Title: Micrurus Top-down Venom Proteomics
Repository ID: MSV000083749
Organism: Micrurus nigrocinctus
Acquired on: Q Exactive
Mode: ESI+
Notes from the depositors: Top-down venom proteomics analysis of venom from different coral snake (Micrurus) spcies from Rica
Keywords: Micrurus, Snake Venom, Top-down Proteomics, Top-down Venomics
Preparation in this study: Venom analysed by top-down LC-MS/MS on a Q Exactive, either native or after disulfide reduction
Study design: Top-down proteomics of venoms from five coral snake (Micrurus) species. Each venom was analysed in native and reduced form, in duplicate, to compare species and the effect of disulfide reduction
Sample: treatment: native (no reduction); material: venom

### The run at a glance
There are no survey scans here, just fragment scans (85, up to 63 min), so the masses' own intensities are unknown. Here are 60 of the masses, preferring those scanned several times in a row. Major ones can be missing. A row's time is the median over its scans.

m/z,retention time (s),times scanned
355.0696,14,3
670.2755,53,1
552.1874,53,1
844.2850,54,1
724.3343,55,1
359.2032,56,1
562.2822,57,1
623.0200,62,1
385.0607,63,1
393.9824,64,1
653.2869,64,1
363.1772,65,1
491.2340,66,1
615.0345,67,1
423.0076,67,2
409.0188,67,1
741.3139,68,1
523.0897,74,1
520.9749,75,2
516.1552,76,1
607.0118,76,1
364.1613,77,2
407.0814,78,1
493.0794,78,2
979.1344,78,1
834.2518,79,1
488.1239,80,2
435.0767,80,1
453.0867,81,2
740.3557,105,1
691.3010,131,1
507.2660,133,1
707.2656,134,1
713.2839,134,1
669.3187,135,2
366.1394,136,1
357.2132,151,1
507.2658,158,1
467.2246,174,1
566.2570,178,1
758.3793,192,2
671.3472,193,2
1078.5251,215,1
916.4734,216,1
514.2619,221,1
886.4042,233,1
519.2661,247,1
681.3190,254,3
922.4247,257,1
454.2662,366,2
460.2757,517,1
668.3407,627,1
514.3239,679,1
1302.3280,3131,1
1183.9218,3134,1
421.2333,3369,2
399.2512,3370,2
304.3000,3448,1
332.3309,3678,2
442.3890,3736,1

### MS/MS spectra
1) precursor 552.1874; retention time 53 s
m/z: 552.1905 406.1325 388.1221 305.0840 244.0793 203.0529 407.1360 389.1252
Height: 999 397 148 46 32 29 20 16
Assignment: [M+Na]+, C20H35NO15, CC(=O)NC1C(O)OC(CO)C(OC2OC(CO)C(O)C(O)C2OC2OC(C)C(O)C(O)C2O)C1O, Glycan H-Trisaccharide [level 2] The isomer Glycan Le-X Trisaccharide (CC(=O)NC1C(O)OC(CO)C(OC2OC(CO)C(O)C(O)C2O)C1OC1OC(C)C(O)C(O)C1O) fits about as well. Class: Organic oxygen compounds / Organooxygen compounds.
Peak assignments: 552.1905 C20H35NNaO15+ (precursor); 406.1325 C14H25NNaO11+ (loss of C6H10O4); 388.1221 C14H23NNaO10+ (loss of C6H12O5); 305.0840 C10H18NaO9+; 244.0793 C8H15NNaO6+; 203.0529 C6H12NaO6+

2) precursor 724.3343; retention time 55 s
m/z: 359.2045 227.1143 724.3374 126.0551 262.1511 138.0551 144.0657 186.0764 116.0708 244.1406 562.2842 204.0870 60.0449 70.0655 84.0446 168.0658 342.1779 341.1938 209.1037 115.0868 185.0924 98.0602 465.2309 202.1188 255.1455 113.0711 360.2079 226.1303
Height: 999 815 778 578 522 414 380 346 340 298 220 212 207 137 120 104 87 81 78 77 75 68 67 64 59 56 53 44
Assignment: Ion C28H50N7O15+, likely [M+H]+ of C28H49N7O15; structure open. Confidence 0.94.
Peak assignments: 724.3374 C28H50N7O15+ (precursor); 562.2842 C22H40N7O10+ (loss of C6H10O5); 359.2045 C14H27N6O5+; 342.1779 C14H24N5O5+; 341.1938 C14H25N6O4+; 262.1511 C9H20N5O4+; 255.1455 C11H19N4O3+; 244.1406 C9H18N5O3+; 227.1143 C9H15N4O3+; 226.1303 C9H16N5O2+; 209.1037 C9H13N4O2+; 204.0870 C8H14NO5+; 202.1188 C8H16N3O3+; 186.0764 C8H12NO4+; 185.0924 C8H13N2O3+; 168.0658 C8H10NO3+; 144.0657 C6H10NO3+; 138.0551 C7H8NO2+; 126.0551 C6H8NO2+; 116.0708 C5H10NO2+; 115.0868 C5H11N2O+; 113.0711 C5H9N2O+; 98.0602 C5H8NO+; 84.0446 C4H6NO+; 70.0655 C4H8N+; 60.0449 C2H6NO+

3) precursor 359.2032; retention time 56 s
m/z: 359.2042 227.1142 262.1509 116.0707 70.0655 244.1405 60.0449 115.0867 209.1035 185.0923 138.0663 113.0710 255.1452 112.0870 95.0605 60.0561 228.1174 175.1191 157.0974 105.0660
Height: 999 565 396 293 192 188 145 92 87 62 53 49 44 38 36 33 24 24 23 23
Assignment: Ion C14H27N6O5+, likely [M+H]+ of C14H26N6O5; structure open. Confidence 0.98. Likely class: Polypeptides.
Possible structures for C14H26N6O5 [M+H]+ (probability): Ser-Arg-Pro, NC(N)=NCCCC(NC(=O)C(N)CO)C(=O)N1CCCC1C(=O)O: 48%; none of these: 52%
Peak assignments: 359.2042 C14H27N6O5+ (precursor); 262.1509 C9H20N5O4+ (loss of C5H7NO); 255.1452 C11H19N4O3+ (loss of C3H8N2O2); 244.1405 C9H18N5O3+ (loss of C5H9NO2); 227.1142 C9H15N4O3+ (loss of C5H12N2O2); 209.1035 C9H13N4O2+ (loss of C5H14N2O3); 185.0923 C8H13N2O3+ (loss of C6H14N4O2); 175.1191 C6H15N4O2+ (loss of C8H12N2O3); 157.0974 C7H13N2O2+; 138.0663 C6H8N3O+; 116.0707 C5H10NO2+; 115.0867 C5H11N2O+; 113.0710 C5H9N2O+; 112.0870 C5H10N3+; 105.0660 C3H9N2O2+; 95.0605 C5H7N2+; 70.0655 C4H8N+; 60.0449 C2H6NO+

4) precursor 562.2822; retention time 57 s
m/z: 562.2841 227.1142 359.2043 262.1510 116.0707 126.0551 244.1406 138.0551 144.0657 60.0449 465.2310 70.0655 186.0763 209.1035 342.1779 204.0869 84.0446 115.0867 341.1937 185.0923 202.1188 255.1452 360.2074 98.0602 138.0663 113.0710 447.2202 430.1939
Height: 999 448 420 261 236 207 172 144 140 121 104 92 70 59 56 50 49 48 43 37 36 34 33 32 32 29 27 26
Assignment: Ion C22H40N7O10+, likely [M+H]+ of C22H39N7O10; structure open. Confidence 1.00.
Possible structures for C22H39N7O10 [M+H]+ (probability): CC(=O)NC1C(OCC(N)C(=O)NC(CCCNC(=N)N)C(=O)N2CCCC2C(=O)O)OC(CO)C(O)C1O (in silico): 18%; none of these: 82%
Peak assignments: 562.2841 C22H40N7O10+ (precursor); 465.2310 C17H33N6O9+ (loss of C5H7NO); 447.2202 C17H31N6O8+ (loss of C5H9NO2); 430.1939 C17H28N5O8+ (loss of C5H12N2O2); 359.2043 C14H27N6O5+; 342.1779 C14H24N5O5+; 341.1937 C14H25N6O4+; 262.1510 C9H20N5O4+; 255.1452 C11H19N4O3+; 244.1406 C9H18N5O3+; 227.1142 C9H15N4O3+; 209.1035 C9H13N4O2+; 204.0869 C8H14NO5+; 202.1188 C8H16N3O3+; 186.0763 C8H12NO4+; 185.0923 C8H13N2O3+; 144.0657 C6H10NO3+; 138.0663 C6H8N3O+; 138.0551 C7H8NO2+; 126.0551 C6H8NO2+; 116.0707 C5H10NO2+; 115.0867 C5H11N2O+; 113.0710 C5H9N2O+; 98.0602 C5H8NO+; 84.0446 C4H6NO+; 70.0655 C4H8N+; 60.0449 C2H6NO+

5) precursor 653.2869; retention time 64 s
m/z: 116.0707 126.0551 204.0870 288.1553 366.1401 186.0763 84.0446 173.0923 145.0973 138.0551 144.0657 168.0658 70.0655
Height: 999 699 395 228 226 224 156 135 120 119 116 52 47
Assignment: Ion C26H45N4O15+, likely [M+H]+ of C26H44N4O15; structure open. Confidence 0.97.
Possible structures for C26H44N4O15 [M+H]+ (probability): CC(=O)NC1C(OC(C)C(N)C(=O)NC(C)C(=O)N2CCCC2C(=O)O)OC(CO)C(O)C1OC1OC(CO)C(O)C(O)C1O (in silico): 18%; none of these: 82%
Peak assignments: 366.1401 C14H24NO10+; 288.1553 C12H22N3O5+; 204.0870 C8H14NO5+; 186.0763 C8H12NO4+; 173.0923 C7H13N2O3+; 168.0658 C8H10NO3+; 145.0973 C6H13N2O2+; 144.0657 C6H10NO3+; 138.0551 C7H8NO2+; 126.0551 C6H8NO2+; 116.0707 C5H10NO2+; 84.0446 C4H6NO+; 70.0655 C4H8N+

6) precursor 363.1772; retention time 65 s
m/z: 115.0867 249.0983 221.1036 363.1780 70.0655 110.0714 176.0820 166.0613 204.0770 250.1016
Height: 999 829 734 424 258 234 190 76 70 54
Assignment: Putatively Thyrotropin releasing hormone (C16H22N6O4, [M+H]+): N=C(O)C1CCCN1C(=O)C(Cc1cnc[nH]1)N=C(O)C1CCC(O)=N1.
Peak assignments: 363.1780 C16H23N6O4+ (precursor); 249.0983 C11H13N4O3+ (*C(=O)C(Cc1cnc[nH]1)N=C(O)C1CCC(O)=N1); 221.1036 C10H13N4O2+ (*C(Cc1cnc[nH]1)N=C(O)C1CCC(O)=N1); 204.0770 C10H10N3O2+ (loss of C6H13N3O2); 176.0820 C9H10N3O+ (loss of C7H13N3O3); 166.0613 C7H8N3O2+ (loss of C9H15N3O2); 115.0867 C5H11N2O+ (*N1CCCC1C(=N)O); 110.0714 C5H8N3+ histidine immonium; 70.0655 C4H8N+ pyrrolinium (proline/pyrrolidine immonium)

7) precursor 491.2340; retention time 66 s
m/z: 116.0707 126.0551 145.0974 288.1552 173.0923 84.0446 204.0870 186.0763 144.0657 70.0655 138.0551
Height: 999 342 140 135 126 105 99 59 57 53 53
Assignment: Ion C20H35N4O10+, likely [M+H]+ of C20H34N4O10; structure open. Confidence 1.00. Likely class: Carboxylic acids and derivatives.
Possible structures for C20H34N4O10 [M+H]+ (probability): CC(=O)NC1C(OC(C)C(N)C(=O)NC(C)C(=O)N2CCCC2C(=O)O)OC(CO)C(O)C1O (in silico): 18%; none of these: 82%
Peak assignments: 288.1552 C12H22N3O5+; 204.0870 C8H14NO5+; 186.0763 C8H12NO4+; 173.0923 C7H13N2O3+; 145.0974 C6H13N2O2+; 144.0657 C6H10NO3+; 138.0551 C7H8NO2+; 126.0551 C6H8NO2+; 116.0707 C5H10NO2+; 84.0446 C4H6NO+; 70.0655 C4H8N+

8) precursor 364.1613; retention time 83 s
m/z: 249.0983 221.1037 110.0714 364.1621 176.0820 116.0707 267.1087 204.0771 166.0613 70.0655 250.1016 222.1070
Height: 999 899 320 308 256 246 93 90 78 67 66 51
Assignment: Level 2: Pglu-his-pro | C16H21N5O5 | [M+H]+ | O=C1CCC(C(=O)NC(Cc2cnc[nH]2)C(=O)N2CCCC2C(=O)O)N1. Belongs to Organic Polymers > Polypeptides.
Peak assignments: 364.1621 C16H22N5O5+ (precursor); 267.1087 C11H15N4O4+ (loss of C5H7NO); 249.0983 C11H13N4O3+ (loss of C5H9NO2); 221.1037 C10H13N4O2+ (*C(Cc1cnc[nH]1)NC(=O)C1CCC(=O)N1); 204.0771 C10H10N3O2+ (loss of C6H12N2O3); 176.0820 C9H10N3O+ (loss of C7H12N2O4); 166.0613 C7H8N3O2+ (loss of C9H14N2O3); 116.0707 C5H10NO2+; 110.0714 C5H8N3+ histidine immonium; 70.0655 C4H8N+ pyrrolinium (proline/pyrrolidine immonium)

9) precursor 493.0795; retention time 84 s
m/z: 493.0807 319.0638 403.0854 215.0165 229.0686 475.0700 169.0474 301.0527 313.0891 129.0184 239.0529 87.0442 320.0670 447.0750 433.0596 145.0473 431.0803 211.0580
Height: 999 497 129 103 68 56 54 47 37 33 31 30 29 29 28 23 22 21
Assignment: Ion C16H22NaO16+, likely [M+Na]+ of C16H22O16; structure open. Confidence 0.99. Likely class: Carboxylic acids and derivatives.
Possible structures for C16H22O16 [M+Na]+ (probability): O=C(O)CC(O)(CC(=O)OCC(O)C(O)COC(=O)CC(O)(CC(=O)O)C(=O)O)C(=O)O (in silico): 18%; O=C(O)CC(O)(CC(=O)OCC(O)C(CO)OC(=O)CC(O)(CC(=O)O)C(=O)O)C(=O)O (in silico): 3%; none of these: 79%
Peak assignments: 493.0807 C16H22NaO16+ (precursor); 475.0700 C16H20NaO15+ (loss of H2O); 447.0750 C15H20NaO14+ (loss of CH2O2); 433.0596 C14H18NaO14+ (loss of C2H4O2); 431.0803 C15H20NaO13+ (loss of CH2O3); 403.0854 C14H20NaO12+ (loss of C2H2O4); 319.0638 C10H16NaO10+ (loss of C6H6O6); 313.0891 C12H18NaO8+ (loss of C4H4O8); 301.0527 C10H14NaO9+ (loss of C6H8O7); 239.0529 C9H12NaO6+; 229.0686 C8H14NaO6+; 215.0165 C6H8NaO7+; 211.0580 C8H12NaO5+; 169.0474 C6H10NaO4+; 145.0473 C4H10NaO4+; 129.0184 C5H5O4+; 87.0442 C4H7O2+

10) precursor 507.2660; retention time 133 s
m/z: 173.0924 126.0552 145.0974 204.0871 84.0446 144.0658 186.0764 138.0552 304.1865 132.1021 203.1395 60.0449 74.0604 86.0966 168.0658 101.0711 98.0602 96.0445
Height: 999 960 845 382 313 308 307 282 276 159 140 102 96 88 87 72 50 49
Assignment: Ion C21H39N4O10+, likely [M+H]+ of C21H38N4O10; structure open. Confidence 1.00.
Peak assignments: 304.1865 C13H26N3O5+; 204.0871 C8H14NO5+; 203.1395 C9H19N2O3+; 186.0764 C8H12NO4+; 173.0924 C7H13N2O3+; 168.0658 C8H10NO3+; 145.0974 C6H13N2O2+; 144.0658 C6H10NO3+; 138.0552 C7H8NO2+; 132.1021 C6H14NO2+; 126.0552 C6H8NO2+; 101.0711 C4H9N2O+; 98.0602 C5H8NO+; 96.0445 C5H6NO+; 86.0966 C5H12N+; 84.0446 C4H6NO+; 74.0604 C3H8NO+; 60.0449 C2H6NO+

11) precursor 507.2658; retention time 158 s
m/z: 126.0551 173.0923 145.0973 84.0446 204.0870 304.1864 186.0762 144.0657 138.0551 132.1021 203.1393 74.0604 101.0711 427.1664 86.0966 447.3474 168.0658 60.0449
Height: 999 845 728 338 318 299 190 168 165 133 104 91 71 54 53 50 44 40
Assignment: Ion C21H39N4O10+, likely [M+H]+ of C21H38N4O10; structure open. Confidence 1.00.
Peak assignments: 304.1864 C13H26N3O5+; 204.0870 C8H14NO5+; 203.1393 C9H19N2O3+; 186.0762 C8H12NO4+; 173.0923 C7H13N2O3+; 168.0658 C8H10NO3+; 145.0973 C6H13N2O2+; 144.0657 C6H10NO3+; 138.0551 C7H8NO2+; 132.1021 C6H14NO2+; 126.0551 C6H8NO2+; 101.0711 C4H9N2O+; 86.0966 C5H12N+; 84.0446 C4H6NO+; 74.0604 C3H8NO+; 60.0449 C2H6NO+

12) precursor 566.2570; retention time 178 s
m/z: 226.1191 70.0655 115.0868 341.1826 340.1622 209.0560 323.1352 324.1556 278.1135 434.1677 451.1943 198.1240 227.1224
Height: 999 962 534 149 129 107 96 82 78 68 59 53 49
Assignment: Ion C24H36N7O9+, likely [M+H]+ of C24H35N7O9; structure open. Confidence 0.99. Likely class: Polypeptides.
Possible structures for C24H35N7O9 [M+H]+ (probability): NC(=O)CCC(NC(=O)C1CCCN1C(=O)C(CC(N)=O)NC(=O)C1CCC(=O)N1)C(=O)N1CCCC1C(=O)O (in silico): 16%; none of these: 84%
Peak assignments: 451.1943 C19H27N6O7+ (loss of C5H9NO2); 434.1677 C19H24N5O7+ (loss of C5H12N2O2); 341.1826 C15H25N4O5+; 340.1622 C14H22N5O5+; 324.1556 C15H22N3O5+; 278.1135 C13H16N3O4+; 226.1191 C10H16N3O3+; 209.0560 C9H9N2O4+; 198.1240 C9H16N3O2+; 115.0868 C5H11N2O+; 70.0655 C4H8N+

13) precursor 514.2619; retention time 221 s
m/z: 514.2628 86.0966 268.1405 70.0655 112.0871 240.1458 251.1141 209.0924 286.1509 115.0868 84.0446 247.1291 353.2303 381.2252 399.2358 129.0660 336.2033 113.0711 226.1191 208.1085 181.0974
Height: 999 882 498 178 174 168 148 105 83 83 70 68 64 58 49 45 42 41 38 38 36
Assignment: Ion C21H36N7O8+, likely [M+H]+ of C21H35N7O8; structure open. Confidence 0.99.
Peak assignments: 514.2628 C21H36N7O8+ (precursor); 399.2358 C17H31N6O5+ (loss of C4H5NO3); 381.2252 C17H29N6O4+ (loss of C4H7NO4); 353.2303 C16H29N6O3+ (loss of C5H7NO5); 268.1405 C11H18N5O3+; 251.1141 C11H15N4O3+; 247.1291 C10H19N2O5+; 240.1458 C10H18N5O2+; 226.1191 C10H16N3O3+; 209.0924 C10H13N2O3+; 208.1085 C10H14N3O2+; 181.0974 C9H13N2O2+; 129.0660 C5H9N2O2+; 115.0868 C5H11N2O+; 113.0711 C5H9N2O+; 112.0871 C5H10N3+; 86.0966 C5H12N+; 84.0446 C4H6NO+; 70.0655 C4H8N+

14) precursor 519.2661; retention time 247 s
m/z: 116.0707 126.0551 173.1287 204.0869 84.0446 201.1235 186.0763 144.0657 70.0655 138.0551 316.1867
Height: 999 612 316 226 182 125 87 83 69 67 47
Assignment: Ion C22H39N4O10+, likely [M+H]+ of C22H38N4O10; structure open. Confidence 1.00. Likely class: Carboxylic acids and derivatives.
Peak assignments: 316.1867 C14H26N3O5+; 204.0869 C8H14NO5+; 201.1235 C9H17N2O3+; 186.0763 C8H12NO4+; 173.1287 C8H17N2O2+; 144.0657 C6H10NO3+; 138.0551 C7H8NO2+; 126.0551 C6H8NO2+; 116.0707 C5H10NO2+; 84.0446 C4H6NO+; 70.0655 C4H8N+

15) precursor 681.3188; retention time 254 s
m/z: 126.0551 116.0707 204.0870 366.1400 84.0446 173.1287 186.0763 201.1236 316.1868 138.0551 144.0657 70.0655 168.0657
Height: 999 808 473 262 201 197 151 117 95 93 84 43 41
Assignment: Ion C28H49N4O15+, likely [M+H]+ of C28H48N4O15; structure open. Confidence 0.84.
Peak assignments: 366.1400 C14H24NO10+; 316.1868 C14H26N3O5+; 204.0870 C8H14NO5+; 201.1236 C9H17N2O3+; 186.0763 C8H12NO4+; 173.1287 C8H17N2O2+; 168.0657 C8H10NO3+; 144.0657 C6H10NO3+; 138.0551 C7H8NO2+; 126.0551 C6H8NO2+; 116.0707 C5H10NO2+; 84.0446 C4H6NO+; 70.0655 C4H8N+

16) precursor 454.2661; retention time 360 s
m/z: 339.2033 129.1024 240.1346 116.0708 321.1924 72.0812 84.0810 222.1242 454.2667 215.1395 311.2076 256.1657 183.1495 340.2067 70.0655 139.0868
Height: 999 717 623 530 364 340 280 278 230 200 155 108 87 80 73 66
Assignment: Ion C21H36N5O6+, likely [M+H]+ of C21H35N5O6; structure open. Confidence 0.98.
Possible structures for C21H35N5O6 [M+H]+ (probability): CC(C)C(NC(=O)C(CCCCN)NC(=O)C1CCC(=O)N1)C(=O)N1CCCC1C(=O)O (in silico): 21%; none of these: 79%
Peak assignments: 454.2667 C21H36N5O6+ (precursor); 339.2033 C16H27N4O4+ (loss of C5H9NO2); 321.1924 C16H25N4O3+ (loss of C5H11NO3); 311.2076 C15H27N4O3+ (loss of C6H9NO3); 256.1657 C12H22N3O3+ (loss of C9H14N2O3); 240.1346 C11H18N3O3+; 222.1242 C11H16N3O2+; 215.1395 C10H19N2O3+; 183.1495 C10H19N2O+; 139.0868 C7H11N2O+; 129.1024 C6H13N2O+; 116.0708 C5H10NO2+; 84.0810 C5H10N+; 72.0812 C4H10N+; 70.0655 C4H8N+

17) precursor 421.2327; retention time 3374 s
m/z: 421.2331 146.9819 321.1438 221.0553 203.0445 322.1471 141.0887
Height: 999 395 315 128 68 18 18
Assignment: Ion C18H39NaO7P+, likely [M+Na]+ of C18H39O7P; structure open. Confidence 1.00. Likely class: Organic phosphoric acids and derivatives.
Possible structures for C18H39O7P [M+Na]+ (probability): Tri(butoxyethyl)phosphate, CCCCOCCOP(=O)(OCCOCCCC)OCCOCCCC: 17%; none of these: 83%
Peak assignments: 421.2331 C18H39NaO7P+ (precursor); 321.1438 C12H27NaO6P+ (loss of C6H12O); 221.0553 C6H15NaO5P+; 203.0445 C6H13NaO4P+; 146.9819 C2H5NaO4P+; 141.0887 C6H14NaO2+

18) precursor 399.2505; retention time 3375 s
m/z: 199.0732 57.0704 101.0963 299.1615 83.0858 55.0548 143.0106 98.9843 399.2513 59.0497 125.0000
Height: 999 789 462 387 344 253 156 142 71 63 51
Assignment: Elutes with scan 17, and together they fit one molecule, C18H39O7P, as [M+Na]+ there and [M+H]+ here. C18H39O7P, seen as [M+H]+; assigned to Tri(butoxyethyl)phosphate, CCCCOCCOP(=O)(OCCOCCCC)OCCOCCCC. Confidence 0.97. Likely class: Organic phosphoric acids and derivatives.
Possible structures for C18H39O7P [M+H]+ (probability): Tri(butoxyethyl)phosphate, CCCCOCCOP(=O)(OCCOCCCC)OCCOCCCC: 97%; none of these: 3%
Peak assignments: 399.2513 C18H40O7P+ (precursor); 299.1615 C12H28O6P+ (*OP(=O)(OCCOCCCC)OCCOCCCC); 199.0732 C6H16O5P+; 143.0106 C2H8O5P+; 125.0000 C2H6O4P+; 101.0963 C6H13O+ (*CCOCCCC); 98.9843 H4O4P+; 83.0858 C6H11+; 59.0497 C3H7O+; 57.0704 C4H9+ (*CCCC); 55.0548 C4H7+

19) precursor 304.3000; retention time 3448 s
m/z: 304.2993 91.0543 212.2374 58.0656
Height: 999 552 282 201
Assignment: [M]+ of C21H38N: Benzododecinium, CCCCCCCCCCCC[N+](C)(C)Cc1ccccc1, or an isomer much like it. Confidence 0.97. Likely class: Benzene and substituted derivatives.
Peak assignments: 304.2993 C21H38N+ (precursor); 212.2374 C14H30N+ (loss of C7H8); 91.0543 C7H7+; 58.0656 C3H8N+

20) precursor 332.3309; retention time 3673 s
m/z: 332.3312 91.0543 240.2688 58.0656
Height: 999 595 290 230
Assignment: [M]+ of C23H42N: Benzyl-dimethyl-tetradecylammonium, CCCCCCCCCCCCCC[N+](C)(C)Cc1ccccc1, or an isomer much like it. Confidence 0.97. Likely class: Benzene and substituted derivatives.
Peak assignments: 332.3312 C23H42N+ (precursor); 240.2688 C16H34N+ (loss of C7H8); 91.0543 C7H7+; 58.0656 C3H8N+

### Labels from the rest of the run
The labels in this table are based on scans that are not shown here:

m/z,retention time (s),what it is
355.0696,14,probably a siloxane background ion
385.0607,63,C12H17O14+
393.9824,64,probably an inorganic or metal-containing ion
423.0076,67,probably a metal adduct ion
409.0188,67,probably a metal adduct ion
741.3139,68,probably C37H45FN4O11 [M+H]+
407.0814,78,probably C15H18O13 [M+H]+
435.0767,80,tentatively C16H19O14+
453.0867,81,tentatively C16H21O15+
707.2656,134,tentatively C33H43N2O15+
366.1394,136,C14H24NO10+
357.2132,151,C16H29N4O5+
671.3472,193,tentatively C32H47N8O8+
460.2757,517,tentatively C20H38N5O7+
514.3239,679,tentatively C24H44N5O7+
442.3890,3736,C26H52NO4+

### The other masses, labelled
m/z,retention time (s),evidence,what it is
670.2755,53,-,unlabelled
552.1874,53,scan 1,"putatively Glycan H-Trisaccharide or an isomer, C20H35NO15 [M+Na]+"
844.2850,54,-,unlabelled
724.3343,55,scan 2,probably C28H49N7O15 [M+H]+
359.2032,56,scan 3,probably C14H26N6O5 [M+H]+
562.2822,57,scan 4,probably C22H39N7O10 [M+H]+
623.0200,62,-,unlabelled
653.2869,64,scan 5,probably C26H44N4O15 [M+H]+
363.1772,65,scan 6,"putatively Thyrotropin releasing hormone, C16H22N6O4 [M+H]+"
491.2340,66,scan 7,probably C20H34N4O10 [M+H]+
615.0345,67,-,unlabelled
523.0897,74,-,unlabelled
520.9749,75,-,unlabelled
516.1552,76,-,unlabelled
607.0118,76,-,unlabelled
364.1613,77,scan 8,"putatively Pglu-his-pro, C16H21N5O5 [M+H]+"
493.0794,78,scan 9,probably C16H22O16 [M+Na]+
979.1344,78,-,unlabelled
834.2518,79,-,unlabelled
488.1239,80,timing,probably [M+NH4]+ of the molecule that gives 493.0794 (C16H22O16)
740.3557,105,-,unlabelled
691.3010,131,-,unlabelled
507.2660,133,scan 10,probably C21H38N4O10 [M+H]+
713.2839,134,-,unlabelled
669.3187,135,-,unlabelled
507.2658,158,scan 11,probably C21H38N4O10 [M+H]+
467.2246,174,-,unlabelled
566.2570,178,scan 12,probably C24H35N7O9 [M+H]+
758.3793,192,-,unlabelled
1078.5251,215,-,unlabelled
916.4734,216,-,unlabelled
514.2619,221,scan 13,probably C21H35N7O8 [M+H]+
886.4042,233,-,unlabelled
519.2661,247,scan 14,probably C22H38N4O10 [M+H]+
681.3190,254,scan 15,probably C28H48N4O15 [M+H]+
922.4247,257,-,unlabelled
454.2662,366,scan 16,probably C21H35N5O6 [M+H]+
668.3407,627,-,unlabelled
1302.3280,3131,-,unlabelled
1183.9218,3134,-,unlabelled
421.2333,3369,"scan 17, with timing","probably [M+Na]+ of the molecule that gives 399.2512 (Tri(butoxyethyl)phosphate), usually a lab contaminant"
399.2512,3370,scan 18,"Tri(butoxyethyl)phosphate, C18H39O7P [M+H]+, usually a lab contaminant"
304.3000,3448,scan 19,"Benzododecinium or an isomer, C21H38N [M]+, usually a lab contaminant"
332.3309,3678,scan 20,"Benzyl-dimethyl-tetradecylammonium or an isomer, C23H42N [M]+, usually a lab contaminant"

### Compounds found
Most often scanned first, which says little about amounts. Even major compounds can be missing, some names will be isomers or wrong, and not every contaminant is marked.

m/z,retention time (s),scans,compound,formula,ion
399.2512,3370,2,"Tri(butoxyethyl)phosphate, usually a lab contaminant",C18H39O7P,[M+H]+
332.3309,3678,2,"Benzyl-dimethyl-tetradecylammonium or an isomer, usually a lab contaminant",C23H42N,[M]+
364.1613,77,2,putatively Pglu-his-pro,C16H21N5O5,[M+H]+
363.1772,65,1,putatively Thyrotropin releasing hormone,C16H22N6O4,[M+H]+
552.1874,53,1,putatively Glycan H-Trisaccharide or an isomer,C20H35NO15,[M+Na]+
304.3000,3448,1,"Benzododecinium or an isomer, usually a lab contaminant",C21H38N,[M]+